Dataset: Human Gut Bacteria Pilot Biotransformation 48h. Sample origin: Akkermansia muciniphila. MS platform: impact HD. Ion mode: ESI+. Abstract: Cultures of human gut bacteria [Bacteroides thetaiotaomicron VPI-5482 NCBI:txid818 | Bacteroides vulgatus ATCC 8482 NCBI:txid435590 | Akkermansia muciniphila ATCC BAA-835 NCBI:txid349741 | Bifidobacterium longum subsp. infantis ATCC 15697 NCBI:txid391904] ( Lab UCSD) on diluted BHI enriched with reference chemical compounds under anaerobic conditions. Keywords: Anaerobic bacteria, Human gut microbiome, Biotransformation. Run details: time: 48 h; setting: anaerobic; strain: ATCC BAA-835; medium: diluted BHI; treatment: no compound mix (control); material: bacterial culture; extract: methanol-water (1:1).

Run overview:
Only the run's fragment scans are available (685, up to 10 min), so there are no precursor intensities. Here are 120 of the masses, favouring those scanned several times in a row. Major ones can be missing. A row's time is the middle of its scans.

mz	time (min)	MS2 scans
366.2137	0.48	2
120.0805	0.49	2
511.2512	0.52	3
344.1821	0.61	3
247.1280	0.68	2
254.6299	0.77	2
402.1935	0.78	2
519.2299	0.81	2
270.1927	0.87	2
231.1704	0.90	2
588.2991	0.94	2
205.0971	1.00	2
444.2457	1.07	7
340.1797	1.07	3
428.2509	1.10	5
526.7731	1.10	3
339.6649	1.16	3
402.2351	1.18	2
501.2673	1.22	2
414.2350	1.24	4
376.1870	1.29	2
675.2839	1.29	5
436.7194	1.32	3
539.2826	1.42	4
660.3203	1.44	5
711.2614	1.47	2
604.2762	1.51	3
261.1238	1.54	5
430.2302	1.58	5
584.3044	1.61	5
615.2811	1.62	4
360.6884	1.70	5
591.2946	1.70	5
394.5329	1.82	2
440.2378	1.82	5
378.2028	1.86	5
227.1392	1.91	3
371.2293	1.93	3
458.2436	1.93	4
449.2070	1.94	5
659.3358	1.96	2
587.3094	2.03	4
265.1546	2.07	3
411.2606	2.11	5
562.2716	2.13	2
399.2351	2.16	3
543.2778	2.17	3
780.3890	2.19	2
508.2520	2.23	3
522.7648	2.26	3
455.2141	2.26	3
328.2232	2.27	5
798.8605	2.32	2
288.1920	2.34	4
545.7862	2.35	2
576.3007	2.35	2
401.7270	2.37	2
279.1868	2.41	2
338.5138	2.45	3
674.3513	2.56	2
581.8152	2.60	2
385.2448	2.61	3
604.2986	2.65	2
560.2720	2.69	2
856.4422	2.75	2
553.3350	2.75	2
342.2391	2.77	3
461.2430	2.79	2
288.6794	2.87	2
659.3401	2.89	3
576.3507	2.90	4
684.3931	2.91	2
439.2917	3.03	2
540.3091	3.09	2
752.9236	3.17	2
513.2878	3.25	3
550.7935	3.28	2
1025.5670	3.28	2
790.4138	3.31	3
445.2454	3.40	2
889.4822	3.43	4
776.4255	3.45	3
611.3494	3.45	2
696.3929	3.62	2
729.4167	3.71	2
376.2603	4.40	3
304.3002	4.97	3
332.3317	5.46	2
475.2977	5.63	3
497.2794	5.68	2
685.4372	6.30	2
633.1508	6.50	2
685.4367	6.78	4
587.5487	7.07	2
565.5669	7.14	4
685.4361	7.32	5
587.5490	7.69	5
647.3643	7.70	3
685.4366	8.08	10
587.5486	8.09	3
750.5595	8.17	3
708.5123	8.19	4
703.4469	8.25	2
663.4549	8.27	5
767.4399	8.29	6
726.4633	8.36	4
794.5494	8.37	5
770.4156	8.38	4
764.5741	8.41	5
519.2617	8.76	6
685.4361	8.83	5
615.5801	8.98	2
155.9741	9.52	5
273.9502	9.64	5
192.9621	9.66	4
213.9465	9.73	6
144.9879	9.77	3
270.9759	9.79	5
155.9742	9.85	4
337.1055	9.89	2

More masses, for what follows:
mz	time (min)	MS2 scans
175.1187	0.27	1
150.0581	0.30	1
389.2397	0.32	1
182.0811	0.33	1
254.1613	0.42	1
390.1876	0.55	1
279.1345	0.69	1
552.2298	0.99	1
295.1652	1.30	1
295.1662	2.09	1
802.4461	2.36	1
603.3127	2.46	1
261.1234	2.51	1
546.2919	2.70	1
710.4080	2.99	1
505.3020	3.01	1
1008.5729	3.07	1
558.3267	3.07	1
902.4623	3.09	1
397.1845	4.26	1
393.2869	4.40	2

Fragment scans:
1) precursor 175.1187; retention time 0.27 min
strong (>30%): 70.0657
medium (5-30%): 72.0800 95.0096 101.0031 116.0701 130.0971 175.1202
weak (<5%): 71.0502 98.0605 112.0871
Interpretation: [M+H]+ of C6H14N4O2, probably Arginine, NC(N)=NCCCC(N)C(=O)O. (p = 0.83).
Fragment ions: 70.0657 = C4H8N+ | 71.0502 = C4H7O+ | 72.0800 = C4H10N+ | 98.0605 = C5H8NO+ | 116.0701 = C5H10NO2+ (piece *CCCC(N)C(=O)O) | 130.0971 = C5H12N3O+ | 175.1202 = C6H15N4O2+ precursor
Ranked candidates for C6H14N4O2 [M+H]+: Arginine, NC(N)=NCCCC(N)C(=O)O 83% | none of these 17%

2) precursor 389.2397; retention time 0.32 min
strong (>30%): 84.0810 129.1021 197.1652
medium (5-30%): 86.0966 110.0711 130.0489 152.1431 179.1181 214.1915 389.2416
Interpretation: Tentatively Lys-Ile-Glu, CCC(C)C(NC(=O)C(N)CCCCN)C(=O)NC(CCC(=O)O)C(=O)O or a related isomer (C17H32N4O6, [M+H]+). (p = 0.51).
Fragment ions: 84.0810 = C5H10N+ | 86.0966 = C5H12N+ | 110.0711 = C5H8N3+ | 130.0489 = C5H8NO3+ | 152.1431 = C10H18N+ | 179.1181 = C10H15N2O+ | 197.1652 = C11H21N2O+ | 214.1915 = C11H24N3O+ | 389.2416 = C17H33N4O6+ precursor
Ranked candidates for C17H32N4O6 [M+H]+: Lys-Ile-Glu, CCC(C)C(NC(=O)C(N)CCCCN)C(=O)NC(CCC(=O)O)C(=O)O 29% | Lys-Leu-Glu, CC(C)CC(NC(=O)C(N)CCCCN)C(=O)NC(CCC(=O)O)C(=O)O 9% | none of these 62%

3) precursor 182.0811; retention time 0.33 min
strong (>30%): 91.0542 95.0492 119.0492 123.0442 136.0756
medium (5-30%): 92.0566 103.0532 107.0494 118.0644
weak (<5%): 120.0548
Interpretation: Tyrosine, C9H11NO3, [M+H]+, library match (level 2). SMILES NC(Cc1ccc(O)cc1)C(=O)O.
Fragment ions: 91.0542 = C7H7+ benzyl/tropylium | 95.0492 = C6H7O+ (piece *c1ccc(O)cc1) | 103.0532 = C8H7+ | 107.0494 = C7H7O+ hydroxybenzyl | 118.0644 = C8H8N+ | 119.0492 = C8H7O+ | 123.0442 = C7H7O2+ | 136.0756 = C8H10NO+ tyrosine immonium

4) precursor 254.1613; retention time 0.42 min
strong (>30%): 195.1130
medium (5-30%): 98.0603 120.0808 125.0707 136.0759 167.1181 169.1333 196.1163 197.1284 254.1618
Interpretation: Tentatively Verpacamide A, NC(N)=NCCCC1NC(=O)C2CCCN2C1=O or a related isomer (C11H19N5O2, [M+H]+). (p = 0.64). Likely class: Carboxylic acids and derivatives.
Fragment ions: 98.0603 = C5H8NO+ | 120.0808 = C8H10N+ | 125.0707 = C6H9N2O+ | 136.0759 = C8H10NO+ | 167.1181 = C9H15N2O+ | 169.1333 = C9H17N2O+ | 195.1130 = C10H15N2O2+ | 197.1284 = C10H17N2O2+ | 254.1618 = C11H20N5O2+ precursor

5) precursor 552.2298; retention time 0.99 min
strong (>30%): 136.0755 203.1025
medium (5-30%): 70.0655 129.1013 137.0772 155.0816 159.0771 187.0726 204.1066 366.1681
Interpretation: Tentatively CC(NC(=O)C(N)CC(=O)O)C(=O)NC(Cc1ccc(O)cc1)C(=O)N1CCCC1C(=O)NC(CO)C(=O)O or a related isomer (C24H33N5O10, [M+H]+). (p = 0.51).
Fragment ions: 70.0655 = C4H8N+ | 136.0755 = C8H10NO+ | 155.0816 = C7H11N2O2+ | 159.0771 = C6H11N2O3+ | 187.0726 = C7H11N2O4+ | 203.1025 = C8H15N2O4+
Ranked candidates for C24H33N5O10 [M+H]+: CC(NC(=O)C(N)CC(=O)O)C(=O)NC(Cc1ccc(O)cc1)C(=O)N1CCCC1C(=O)NC(CO)C(=O)O 24% | NCC(=O)NC(CCC(=O)O)C(=O)NC(Cc1ccc(O)cc1)C(=O)N1CCCC1C(=O)NC(CO)C(=O)O (in silico) 3% | none of these 73%

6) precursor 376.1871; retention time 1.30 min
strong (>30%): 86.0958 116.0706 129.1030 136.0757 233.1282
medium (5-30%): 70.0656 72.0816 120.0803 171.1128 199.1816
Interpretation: Tentatively Pro-Tyr-Pro, O=C(NC(Cc1ccc(O)cc1)C(=O)N1CCCC1C(=O)O)C1CCCN1 or a related isomer (C19H25N3O5, [M+H]+). (p = 0.52).
Fragment ions: 70.0656 = C4H8N+ | 72.0816 = C4H10N+ | 86.0958 = C5H12N+ | 116.0706 = C5H10NO2+ | 120.0803 = C8H10N+ | 136.0757 = C8H10NO+ | 171.1128 = C8H15N2O2+ | 233.1282 = C13H17N2O2+
Ranked candidates for C19H25N3O5 [M+H]+: Pro-Tyr-Pro, O=C(NC(Cc1ccc(O)cc1)C(=O)N1CCCC1C(=O)O)C1CCCN1 32% | Tyr-Pro-Pro, NC(Cc1ccc(O)cc1)C(=O)N1CCCC1C(=O)N1CCCC1C(=O)O 4% | none of these 64%

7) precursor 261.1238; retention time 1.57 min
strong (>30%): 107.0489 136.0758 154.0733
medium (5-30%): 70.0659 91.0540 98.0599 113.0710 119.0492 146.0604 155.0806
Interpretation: Neutral formula C14H16N2O3 ([M+H]+); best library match cyclo(tyrosyl-prolyl), SMILES O=C1C(Cc2ccc(O)cc2)N=C(O)C2CCCN12.
Fragment ions: 70.0659 = C4H8N+ pyrrolinium (proline/pyrrolidine immonium) | 91.0540 = C7H7+ benzyl/tropylium | 98.0599 = C5H8NO+ | 107.0489 = C7H7O+ hydroxybenzyl | 113.0710 = C5H9N2O+ | 119.0492 = C8H7O+ | 136.0758 = C8H10NO+ tyrosine immonium | 154.0733 = C7H10N2O2+• | 155.0806 = C7H11N2O2+ (piece *C1N=C(O)C2CCCN2C1=O)

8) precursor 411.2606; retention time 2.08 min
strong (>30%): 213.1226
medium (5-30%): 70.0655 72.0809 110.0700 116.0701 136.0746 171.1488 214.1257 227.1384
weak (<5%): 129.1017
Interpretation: Likely CC(C)C(N)C(=O)NC(C(=O)N1CCCC1C(=O)N1CCCC1C(=O)O)C(C)C or a close isomer (C20H34N4O5, [M+H]+). (p = 0.73).
Fragment ions: 70.0655 = C4H8N+ | 72.0809 = C4H10N+ | 110.0700 = C5H8N3+ | 116.0701 = C5H10NO2+ | 136.0746 = C8H10NO+ | 171.1488 = C9H19N2O+ | 213.1226 = C10H17N2O3+ | 227.1384 = C11H19N2O3+

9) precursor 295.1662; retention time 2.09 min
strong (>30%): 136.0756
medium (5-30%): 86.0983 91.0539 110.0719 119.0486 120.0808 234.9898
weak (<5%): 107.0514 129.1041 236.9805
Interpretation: H-Tyr-Leu-OH, CC(C)CC(NC(=O)C(N)Cc1ccc(O)cc1)C(=O)O or a close isomer (C15H22N2O4, [M+H]+). (p = 0.91).
Fragment ions: 91.0539 = C7H7+ | 119.0486 = C8H7O+ | 120.0808 = C8H10N+ | 136.0756 = C8H10NO+
Ranked candidates for C15H22N2O4 [M+H]+: H-Tyr-Leu-OH, CC(C)CC(NC(=O)C(N)Cc1ccc(O)cc1)C(=O)O 39% | H-Tyr-Ile-OH, CCC(C)C(NC(=O)C(N)Cc1ccc(O)cc1)C(=O)O 9% | none of these 52%

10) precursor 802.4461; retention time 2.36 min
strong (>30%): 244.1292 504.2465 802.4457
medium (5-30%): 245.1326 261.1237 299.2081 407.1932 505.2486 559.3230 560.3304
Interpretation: Tentatively CC(NC(=O)C(N)CCCCN)C(=O)NC(C(=O)N1CCCC1C(=O)NC(Cc1ccc(O)cc1)C(=O)N1CCCC1C(=O)NC(CCC(N)=O)C(=O)O)C(C)C or a related isomer (C38H59N9O10, [M+H]+). (p = 0.51).
Fragment ions: 261.1237 = C14H17N2O3+ | 299.2081 = C14H27N4O3+ | 802.4457 = C38H60N9O10+ precursor

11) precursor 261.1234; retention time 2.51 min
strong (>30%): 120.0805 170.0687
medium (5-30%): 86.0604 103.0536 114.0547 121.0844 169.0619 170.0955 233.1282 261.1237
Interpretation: Level 3: C14H16N2O3 | [M+H]+ | cyclo(Phe-4-Hyp) or isomer | O=C1NC(Cc2ccccc2)C(=O)N2CC(O)CC12.
Fragment ions: 103.0536 = C8H7+ | 114.0547 = C5H8NO2+ | 120.0805 = C8H10N+ | 170.0687 = C7H10N2O3+• | 233.1282 = C13H17N2O2+ | 261.1237 = C14H17N2O3+ precursor

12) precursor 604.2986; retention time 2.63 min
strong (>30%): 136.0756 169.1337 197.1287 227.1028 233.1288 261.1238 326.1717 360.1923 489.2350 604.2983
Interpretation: Likely beta-casochemotide-1, CC(C)C(NC(=O)C1CCCN1C(=O)C(N)Cc1ccc(O)cc1)C(=O)NC(CCC(=O)O)C(=O)N1CCCC1C(=O)O or a close isomer (C29H41N5O9, [M+H]+). (p = 0.74).
Fragment ions: 136.0756 = C8H10NO+ | 169.1337 = C9H17N2O+ | 197.1287 = C10H17N2O2+ | 227.1028 = C10H15N2O4+ | 233.1288 = C13H17N2O2+ | 261.1238 = C14H17N2O3+ | 326.1717 = C15H24N3O5+ | 360.1923 = C19H26N3O4+ | 489.2350 = C24H33N4O7+ | 604.2983 = C29H42N5O9+ precursor

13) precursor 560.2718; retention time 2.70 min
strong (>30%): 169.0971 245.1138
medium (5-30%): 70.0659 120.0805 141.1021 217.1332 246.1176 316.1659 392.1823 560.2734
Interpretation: Likely CC(N)C(=O)N1CCCC1C(=O)NC(Cc1ccccc1)C(=O)N1CCCC1C(=O)NC(CCC(=O)O)C(=O)O or a close isomer (C27H37N5O8, [M+H]+). (p = 0.78).
Fragment ions: 70.0659 = C4H8N+ | 120.0805 = C8H10N+ | 141.1021 = C7H13N2O+ | 169.0971 = C8H13N2O2+ | 217.1332 = C13H17N2O+ | 245.1138 = C10H17N2O5+ | 316.1659 = C17H22N3O3+ | 560.2734 = C27H38N5O8+ precursor

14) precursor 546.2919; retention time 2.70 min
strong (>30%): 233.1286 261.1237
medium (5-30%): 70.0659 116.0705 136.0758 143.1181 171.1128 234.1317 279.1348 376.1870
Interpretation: Tentatively CC(N)C(=O)NC(C(=O)N1CCCC1C(=O)NC(Cc1ccc(O)cc1)C(=O)N1CCCC1C(=O)O)C(C)C or a related isomer (C27H39N5O7, [M+H]+). (p = 0.62).
Fragment ions: 70.0659 = C4H8N+ | 116.0705 = C5H10NO2+ | 136.0758 = C8H10NO+ | 143.1181 = C7H15N2O+ | 171.1128 = C8H15N2O2+ | 233.1286 = C13H17N2O2+ | 261.1237 = C14H17N2O3+ | 279.1348 = C14H19N2O4+ | 376.1870 = C19H26N3O5+

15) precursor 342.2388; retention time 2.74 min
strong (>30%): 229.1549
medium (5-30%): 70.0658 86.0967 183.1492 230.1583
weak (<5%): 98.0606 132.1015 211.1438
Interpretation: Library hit: diprotin A; C17H31N3O4; [M+H]+; CCC(C)C(N)C(=O)N1CCCC1C(=O)NC(C(=O)O)C(C)CC. Isomers are not excluded.
Fragment ions: 70.0658 = C4H8N+ | 86.0967 = C5H12N+ | 98.0606 = C5H8NO+ | 132.1015 = C6H14NO2+ | 183.1492 = C10H19N2O+ | 211.1438 = C11H19N2O2+ | 229.1549 = C11H21N2O3+

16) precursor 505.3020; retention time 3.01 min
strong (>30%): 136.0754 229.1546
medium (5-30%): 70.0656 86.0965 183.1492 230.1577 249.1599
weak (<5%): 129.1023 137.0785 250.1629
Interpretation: Tentatively CCC(C)C(NC(=O)C1CCCN1C(=O)C(NC(=O)C(N)Cc1ccc(O)cc1)C(C)CC)C(=O)O or a related isomer (C26H40N4O6, [M+H]+). (p = 0.53). Likely class: Polypeptides.
Fragment ions: 70.0656 = C4H8N+ | 86.0965 = C5H12N+ | 136.0754 = C8H10NO+ | 183.1492 = C10H19N2O+ | 229.1546 = C11H21N2O3+ | 249.1599 = C14H21N2O2+
Ranked candidates for C26H40N4O6 [M+H]+: CCC(C)C(NC(=O)C1CCCN1C(=O)C(NC(=O)C(N)Cc1ccc(O)cc1)C(C)CC)C(=O)O 38% | CCC(C)C(NC(=O)C1CCCN1C(=O)C(CC(C)C)NC(=O)C(N)Cc1ccc(O)cc1)C(=O)O (in silico) 3% | CCC(C)C(NC(=O)C(N)Cc1ccc(O)cc1)C(=O)N1CCCC1C(=O)NC(CC(C)C)C(=O)O (in silico) 3% | none of these 56%

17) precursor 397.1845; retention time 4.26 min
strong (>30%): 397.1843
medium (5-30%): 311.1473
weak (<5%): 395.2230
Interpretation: Tentatively C=C(C)C(=O)OCCOCCOCCOCCOCCOC(=O)C(=C)C (C18H30O8, [M+Na]+). This ion alone may not settle the call. (p = 0.52)

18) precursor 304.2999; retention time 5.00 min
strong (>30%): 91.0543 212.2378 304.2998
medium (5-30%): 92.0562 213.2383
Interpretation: Benzododecinium, CCCCCCCCCCCC[N+](C)(C)Cc1ccccc1 or a close isomer (C21H38N, [M]+). (p = 0.96). Likely class: Benzene and substituted derivatives.
Fragment ions: 91.0543 = C7H7+ | 212.2378 = C14H30N+ | 304.2998 = C21H38N+ precursor

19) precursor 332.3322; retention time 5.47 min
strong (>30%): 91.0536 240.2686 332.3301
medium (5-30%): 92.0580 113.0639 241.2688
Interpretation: Benzyl-dimethyl-tetradecylammonium, CCCCCCCCCCCCCC[N+](C)(C)Cc1ccccc1 or a close isomer (C23H42N, [M]+). (p = 0.97). Likely class: Benzene and substituted derivatives.
Fragment ions: 91.0536 = C7H7+ | 240.2686 = C16H34N+ | 332.3301 = C23H42N+ precursor

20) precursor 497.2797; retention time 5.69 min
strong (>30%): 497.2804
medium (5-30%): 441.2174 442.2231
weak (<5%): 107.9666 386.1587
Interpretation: Tentatively Cc1c(C)c(S(=O)(=O)NC(N)=NCCCC(N)C(=O)OC(C)(C)C)c(C)c2c1OC(C)(C)CC2 (C24H40N4O5S, [M+H]+). This scan alone may not settle the call. (p = 0.62).
Fragment ions: 441.2174 = C20H33N4O5S+ | 497.2804 = C24H41N4O5S+ precursor
Ranked candidates for C24H40N4O5S [M+H]+: Cc1c(C)c(S(=O)(=O)NC(N)=NCCCC(N)C(=O)OC(C)(C)C)c(C)c2c1OC(C)(C)CC2 62% | none of these 38%

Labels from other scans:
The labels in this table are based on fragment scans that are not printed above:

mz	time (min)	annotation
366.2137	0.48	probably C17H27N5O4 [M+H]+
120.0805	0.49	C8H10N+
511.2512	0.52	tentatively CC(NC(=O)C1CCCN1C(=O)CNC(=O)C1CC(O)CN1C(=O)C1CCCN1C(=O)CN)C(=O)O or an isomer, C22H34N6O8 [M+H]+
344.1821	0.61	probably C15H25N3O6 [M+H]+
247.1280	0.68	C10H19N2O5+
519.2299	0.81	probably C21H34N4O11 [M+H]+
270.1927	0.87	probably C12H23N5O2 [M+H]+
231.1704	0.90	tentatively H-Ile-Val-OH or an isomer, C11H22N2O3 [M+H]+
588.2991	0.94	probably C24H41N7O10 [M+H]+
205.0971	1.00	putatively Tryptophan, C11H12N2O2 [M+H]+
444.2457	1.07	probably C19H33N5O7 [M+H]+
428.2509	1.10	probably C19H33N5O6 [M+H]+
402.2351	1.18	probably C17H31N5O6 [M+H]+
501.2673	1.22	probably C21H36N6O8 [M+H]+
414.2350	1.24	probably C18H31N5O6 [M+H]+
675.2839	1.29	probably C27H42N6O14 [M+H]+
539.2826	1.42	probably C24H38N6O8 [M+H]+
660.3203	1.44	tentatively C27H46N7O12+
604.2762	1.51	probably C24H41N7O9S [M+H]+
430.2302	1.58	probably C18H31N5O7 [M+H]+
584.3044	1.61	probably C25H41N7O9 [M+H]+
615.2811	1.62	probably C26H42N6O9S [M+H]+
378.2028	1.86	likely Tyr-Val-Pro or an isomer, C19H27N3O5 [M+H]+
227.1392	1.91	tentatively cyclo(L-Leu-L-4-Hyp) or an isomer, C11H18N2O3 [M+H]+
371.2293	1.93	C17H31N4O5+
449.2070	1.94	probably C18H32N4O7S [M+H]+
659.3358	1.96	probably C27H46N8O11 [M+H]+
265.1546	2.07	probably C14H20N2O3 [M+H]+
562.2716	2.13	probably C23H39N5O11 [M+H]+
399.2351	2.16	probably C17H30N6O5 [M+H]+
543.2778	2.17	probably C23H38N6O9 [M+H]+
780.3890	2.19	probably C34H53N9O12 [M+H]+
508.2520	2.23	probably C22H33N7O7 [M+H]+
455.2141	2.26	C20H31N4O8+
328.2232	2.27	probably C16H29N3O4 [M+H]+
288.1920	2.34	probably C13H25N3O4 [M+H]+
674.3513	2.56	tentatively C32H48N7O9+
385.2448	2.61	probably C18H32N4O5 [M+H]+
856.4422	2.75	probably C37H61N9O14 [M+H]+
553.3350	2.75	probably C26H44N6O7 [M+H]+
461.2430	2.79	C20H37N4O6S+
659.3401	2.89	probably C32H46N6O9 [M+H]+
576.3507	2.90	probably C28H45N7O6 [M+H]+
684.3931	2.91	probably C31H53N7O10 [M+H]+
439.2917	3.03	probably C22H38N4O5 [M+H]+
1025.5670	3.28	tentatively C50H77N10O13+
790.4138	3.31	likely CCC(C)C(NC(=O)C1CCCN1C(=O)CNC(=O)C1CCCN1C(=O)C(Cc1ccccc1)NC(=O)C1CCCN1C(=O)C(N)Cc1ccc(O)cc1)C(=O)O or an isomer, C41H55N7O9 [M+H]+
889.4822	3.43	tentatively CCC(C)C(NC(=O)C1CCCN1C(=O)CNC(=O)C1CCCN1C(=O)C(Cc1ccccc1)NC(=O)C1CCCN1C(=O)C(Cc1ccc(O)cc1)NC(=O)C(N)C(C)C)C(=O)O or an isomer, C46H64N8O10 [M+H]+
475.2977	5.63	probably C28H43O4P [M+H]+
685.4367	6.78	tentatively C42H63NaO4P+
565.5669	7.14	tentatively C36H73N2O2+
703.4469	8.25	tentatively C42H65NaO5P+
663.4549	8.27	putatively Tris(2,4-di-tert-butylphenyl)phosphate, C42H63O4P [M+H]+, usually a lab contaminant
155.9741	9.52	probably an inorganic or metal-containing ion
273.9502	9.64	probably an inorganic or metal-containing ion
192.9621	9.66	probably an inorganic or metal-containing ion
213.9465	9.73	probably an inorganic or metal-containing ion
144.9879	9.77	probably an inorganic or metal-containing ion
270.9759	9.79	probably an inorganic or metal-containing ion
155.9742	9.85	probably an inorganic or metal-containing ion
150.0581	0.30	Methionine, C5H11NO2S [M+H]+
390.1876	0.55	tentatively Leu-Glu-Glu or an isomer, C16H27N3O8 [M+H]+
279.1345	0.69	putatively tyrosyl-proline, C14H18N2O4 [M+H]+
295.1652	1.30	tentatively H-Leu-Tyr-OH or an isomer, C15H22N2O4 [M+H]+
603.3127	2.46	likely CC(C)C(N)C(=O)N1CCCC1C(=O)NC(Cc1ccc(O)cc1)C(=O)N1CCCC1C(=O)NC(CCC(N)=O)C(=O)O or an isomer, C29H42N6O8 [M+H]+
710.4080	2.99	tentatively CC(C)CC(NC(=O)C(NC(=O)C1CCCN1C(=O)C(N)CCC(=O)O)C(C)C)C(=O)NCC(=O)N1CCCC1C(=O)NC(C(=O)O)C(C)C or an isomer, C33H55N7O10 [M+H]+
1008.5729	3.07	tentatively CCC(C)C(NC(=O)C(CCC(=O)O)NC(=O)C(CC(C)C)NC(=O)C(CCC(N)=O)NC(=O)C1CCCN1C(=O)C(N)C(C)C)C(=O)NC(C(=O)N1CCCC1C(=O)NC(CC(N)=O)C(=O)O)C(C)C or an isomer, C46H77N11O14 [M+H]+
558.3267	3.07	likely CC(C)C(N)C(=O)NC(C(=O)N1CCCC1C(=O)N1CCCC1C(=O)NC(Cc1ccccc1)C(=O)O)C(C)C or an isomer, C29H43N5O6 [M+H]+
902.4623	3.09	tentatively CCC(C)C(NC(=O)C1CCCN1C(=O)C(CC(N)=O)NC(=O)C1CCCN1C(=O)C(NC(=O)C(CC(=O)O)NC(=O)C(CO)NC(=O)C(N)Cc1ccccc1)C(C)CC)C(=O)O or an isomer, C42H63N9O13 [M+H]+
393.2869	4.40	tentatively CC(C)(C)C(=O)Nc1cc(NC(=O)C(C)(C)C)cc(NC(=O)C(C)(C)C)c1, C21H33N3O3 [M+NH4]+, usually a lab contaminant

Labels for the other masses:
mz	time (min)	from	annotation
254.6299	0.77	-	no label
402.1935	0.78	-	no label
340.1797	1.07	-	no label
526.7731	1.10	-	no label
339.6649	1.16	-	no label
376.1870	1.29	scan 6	tentatively Pro-Tyr-Pro or an isomer, C19H25N3O5 [M+H]+
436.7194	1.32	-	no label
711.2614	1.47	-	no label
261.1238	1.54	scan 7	putatively cyclo(tyrosyl-prolyl), C14H16N2O3 [M+H]+
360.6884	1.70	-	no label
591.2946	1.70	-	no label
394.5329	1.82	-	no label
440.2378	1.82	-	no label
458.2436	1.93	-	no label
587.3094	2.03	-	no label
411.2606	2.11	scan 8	likely CC(C)C(N)C(=O)NC(C(=O)N1CCCC1C(=O)N1CCCC1C(=O)O)C(C)C or an isomer, C20H34N4O5 [M+H]+
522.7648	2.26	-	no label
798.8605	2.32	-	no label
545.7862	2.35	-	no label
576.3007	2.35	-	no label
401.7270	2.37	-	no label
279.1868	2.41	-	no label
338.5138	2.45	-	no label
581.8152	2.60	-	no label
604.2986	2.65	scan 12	likely beta-casochemotide-1 or an isomer, C29H41N5O9 [M+H]+
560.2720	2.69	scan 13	likely CC(N)C(=O)N1CCCC1C(=O)NC(Cc1ccccc1)C(=O)N1CCCC1C(=O)NC(CCC(=O)O)C(=O)O or an isomer, C27H37N5O8 [M+H]+
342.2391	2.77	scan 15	putatively diprotin A or an isomer, C17H31N3O4 [M+H]+
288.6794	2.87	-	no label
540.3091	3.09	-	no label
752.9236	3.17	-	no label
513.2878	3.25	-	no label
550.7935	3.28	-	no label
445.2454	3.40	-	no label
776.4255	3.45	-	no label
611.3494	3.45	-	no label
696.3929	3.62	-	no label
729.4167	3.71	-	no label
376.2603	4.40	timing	probably [M+H]+ of the molecule that gives 393.2869 (C21H33N3O3), usually a lab contaminant
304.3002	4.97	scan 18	Benzododecinium or an isomer, C21H38N [M]+, usually a lab contaminant
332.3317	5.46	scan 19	Benzyl-dimethyl-tetradecylammonium or an isomer, C23H42N [M]+, usually a lab contaminant
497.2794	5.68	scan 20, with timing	tentatively Cc1c(C)c(S(=O)(=O)NC(N)=NCCCC(N)C(=O)OC(C)(C)C)c(C)c2c1OC(C)(C)CC2, C24H40N4O5S [M+H]+, though it may just be [M+Na]+ of the molecule that gives 475.2977 (C28H43O4P)
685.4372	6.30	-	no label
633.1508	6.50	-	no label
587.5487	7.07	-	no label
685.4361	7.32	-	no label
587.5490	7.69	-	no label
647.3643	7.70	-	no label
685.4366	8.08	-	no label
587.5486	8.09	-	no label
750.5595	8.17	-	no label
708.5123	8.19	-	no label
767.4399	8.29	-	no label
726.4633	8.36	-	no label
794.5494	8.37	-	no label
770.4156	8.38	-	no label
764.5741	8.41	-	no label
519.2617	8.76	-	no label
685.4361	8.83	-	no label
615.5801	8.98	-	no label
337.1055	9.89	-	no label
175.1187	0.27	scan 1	likely Arginine, C6H14N4O2 [M+H]+
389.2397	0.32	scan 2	tentatively Lys-Ile-Glu or an isomer, C17H32N4O6 [M+H]+
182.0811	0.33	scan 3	putatively Tyrosine, C9H11NO3 [M+H]+
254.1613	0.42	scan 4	tentatively Verpacamide A or an isomer, C11H19N5O2 [M+H]+
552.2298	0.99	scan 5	tentatively CC(NC(=O)C(N)CC(=O)O)C(=O)NC(Cc1ccc(O)cc1)C(=O)N1CCCC1C(=O)NC(CO)C(=O)O or an isomer, C24H33N5O10 [M+H]+
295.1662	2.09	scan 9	H-Tyr-Leu-OH or an isomer, C15H22N2O4 [M+H]+
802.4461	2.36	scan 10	tentatively CC(NC(=O)C(N)CCCCN)C(=O)NC(C(=O)N1CCCC1C(=O)NC(Cc1ccc(O)cc1)C(=O)N1CCCC1C(=O)NC(CCC(N)=O)C(=O)O)C(C)C or an isomer, C38H59N9O10 [M+H]+
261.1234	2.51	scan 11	tentatively cyclo(Phe-4-Hyp) or an isomer, C14H16N2O3 [M+H]+
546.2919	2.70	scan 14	tentatively CC(N)C(=O)NC(C(=O)N1CCCC1C(=O)NC(Cc1ccc(O)cc1)C(=O)N1CCCC1C(=O)O)C(C)C or an isomer, C27H39N5O7 [M+H]+
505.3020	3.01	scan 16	tentatively CCC(C)C(NC(=O)C1CCCN1C(=O)C(NC(=O)C(N)Cc1ccc(O)cc1)C(C)CC)C(=O)O or an isomer, C26H40N4O6 [M+H]+
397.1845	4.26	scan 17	tentatively C=C(C)C(=O)OCCOCCOCCOCCOCCOC(=O)C(=C)C, C18H30O8 [M+Na]+, usually a lab contaminant

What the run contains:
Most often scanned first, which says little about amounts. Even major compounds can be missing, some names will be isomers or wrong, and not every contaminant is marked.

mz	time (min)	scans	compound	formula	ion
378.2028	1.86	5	likely Tyr-Val-Pro or an isomer	C19H27N3O5	[M+H]+
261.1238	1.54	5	putatively cyclo(tyrosyl-prolyl)	C14H16N2O3	[M+H]+
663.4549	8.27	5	putatively Tris(2,4-di-tert-butylphenyl)phosphate, usually a lab contaminant	C42H63O4P	[M+H]+
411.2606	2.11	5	likely CC(C)C(N)C(=O)NC(C(=O)N1CCCC1C(=O)N1CCCC1C(=O)O)C(C)C or an isomer	C20H34N4O5	[M+H]+
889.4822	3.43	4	tentatively CCC(C)C(NC(=O)C1CCCN1C(=O)CNC(=O)C1CCCN1C(=O)C(Cc1ccccc1)NC(=O)C1CCCN1C(=O)C(Cc1ccc(O)cc1)NC(=O)C(N)C(C)C)C(=O)O or an isomer	C46H64N8O10	[M+H]+
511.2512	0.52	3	tentatively CC(NC(=O)C1CCCN1C(=O)CNC(=O)C1CC(O)CN1C(=O)C1CCCN1C(=O)CN)C(=O)O or an isomer	C22H34N6O8	[M+H]+
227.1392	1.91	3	tentatively cyclo(L-Leu-L-4-Hyp) or an isomer	C11H18N2O3	[M+H]+
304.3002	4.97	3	Benzododecinium or an isomer, usually a lab contaminant	C21H38N	[M]+
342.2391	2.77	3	putatively diprotin A or an isomer	C17H31N3O4	[M+H]+
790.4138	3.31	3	likely CCC(C)C(NC(=O)C1CCCN1C(=O)CNC(=O)C1CCCN1C(=O)C(Cc1ccccc1)NC(=O)C1CCCN1C(=O)C(N)Cc1ccc(O)cc1)C(=O)O or an isomer	C41H55N7O9	[M+H]+
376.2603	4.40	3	tentatively CC(C)(C)C(=O)Nc1cc(NC(=O)C(C)(C)C)cc(NC(=O)C(C)(C)C)c1, usually a lab contaminant	C21H33N3O3	probably [M+H]+
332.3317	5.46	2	Benzyl-dimethyl-tetradecylammonium or an isomer, usually a lab contaminant	C23H42N	[M]+
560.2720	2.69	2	likely CC(N)C(=O)N1CCCC1C(=O)NC(Cc1ccccc1)C(=O)N1CCCC1C(=O)NC(CCC(=O)O)C(=O)O or an isomer	C27H37N5O8	[M+H]+
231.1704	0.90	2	tentatively H-Ile-Val-OH or an isomer	C11H22N2O3	[M+H]+
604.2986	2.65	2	likely beta-casochemotide-1 or an isomer	C29H41N5O9	[M+H]+
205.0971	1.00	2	putatively Tryptophan	C11H12N2O2	[M+H]+
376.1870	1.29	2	tentatively Pro-Tyr-Pro or an isomer	C19H25N3O5	[M+H]+
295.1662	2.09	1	H-Tyr-Leu-OH or an isomer	C15H22N2O4	[M+H]+
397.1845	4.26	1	tentatively C=C(C)C(=O)OCCOCCOCCOCCOCCOC(=O)C(=C)C, usually a lab contaminant	C18H30O8	[M+Na]+
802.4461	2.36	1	tentatively CC(NC(=O)C(N)CCCCN)C(=O)NC(C(=O)N1CCCC1C(=O)NC(Cc1ccc(O)cc1)C(=O)N1CCCC1C(=O)NC(CCC(N)=O)C(=O)O)C(C)C or an isomer	C38H59N9O10	[M+H]+
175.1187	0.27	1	likely Arginine	C6H14N4O2	[M+H]+
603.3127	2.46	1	likely CC(C)C(N)C(=O)N1CCCC1C(=O)NC(Cc1ccc(O)cc1)C(=O)N1CCCC1C(=O)NC(CCC(N)=O)C(=O)O or an isomer	C29H42N6O8	[M+H]+
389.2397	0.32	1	tentatively Lys-Ile-Glu or an isomer	C17H32N4O6	[M+H]+
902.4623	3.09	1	tentatively CCC(C)C(NC(=O)C1CCCN1C(=O)C(CC(N)=O)NC(=O)C1CCCN1C(=O)C(NC(=O)C(CC(=O)O)NC(=O)C(CO)NC(=O)C(N)Cc1ccccc1)C(C)CC)C(=O)O or an isomer	C42H63N9O13	[M+H]+
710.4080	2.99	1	tentatively CC(C)CC(NC(=O)C(NC(=O)C1CCCN1C(=O)C(N)CCC(=O)O)C(C)C)C(=O)NCC(=O)N1CCCC1C(=O)NC(C(=O)O)C(C)C or an isomer	C33H55N7O10	[M+H]+
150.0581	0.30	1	Methionine	C5H11NO2S	[M+H]+
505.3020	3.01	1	tentatively CCC(C)C(NC(=O)C1CCCN1C(=O)C(NC(=O)C(N)Cc1ccc(O)cc1)C(C)CC)C(=O)O or an isomer	C26H40N4O6	[M+H]+
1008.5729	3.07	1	tentatively CCC(C)C(NC(=O)C(CCC(=O)O)NC(=O)C(CC(C)C)NC(=O)C(CCC(N)=O)NC(=O)C1CCCN1C(=O)C(N)C(C)C)C(=O)NC(C(=O)N1CCCC1C(=O)NC(CC(N)=O)C(=O)O)C(C)C or an isomer	C46H77N11O14	[M+H]+
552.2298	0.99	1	tentatively CC(NC(=O)C(N)CC(=O)O)C(=O)NC(Cc1ccc(O)cc1)C(=O)N1CCCC1C(=O)NC(CO)C(=O)O or an isomer	C24H33N5O10	[M+H]+
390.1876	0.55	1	tentatively Leu-Glu-Glu or an isomer	C16H27N3O8	[M+H]+
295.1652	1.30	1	tentatively H-Leu-Tyr-OH or an isomer	C15H22N2O4	[M+H]+
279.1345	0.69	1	putatively tyrosyl-proline	C14H18N2O4	[M+H]+
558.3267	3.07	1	likely CC(C)C(N)C(=O)NC(C(=O)N1CCCC1C(=O)N1CCCC1C(=O)NC(Cc1ccccc1)C(=O)O)C(C)C or an isomer	C29H43N5O6	[M+H]+
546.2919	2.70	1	tentatively CC(N)C(=O)NC(C(=O)N1CCCC1C(=O)NC(Cc1ccc(O)cc1)C(=O)N1CCCC1C(=O)O)C(C)C or an isomer	C27H39N5O7	[M+H]+
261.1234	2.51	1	tentatively cyclo(Phe-4-Hyp) or an isomer	C14H16N2O3	[M+H]+
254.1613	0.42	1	tentatively Verpacamide A or an isomer	C11H19N5O2	[M+H]+
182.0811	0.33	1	putatively Tyrosine	C9H11NO3	[M+H]+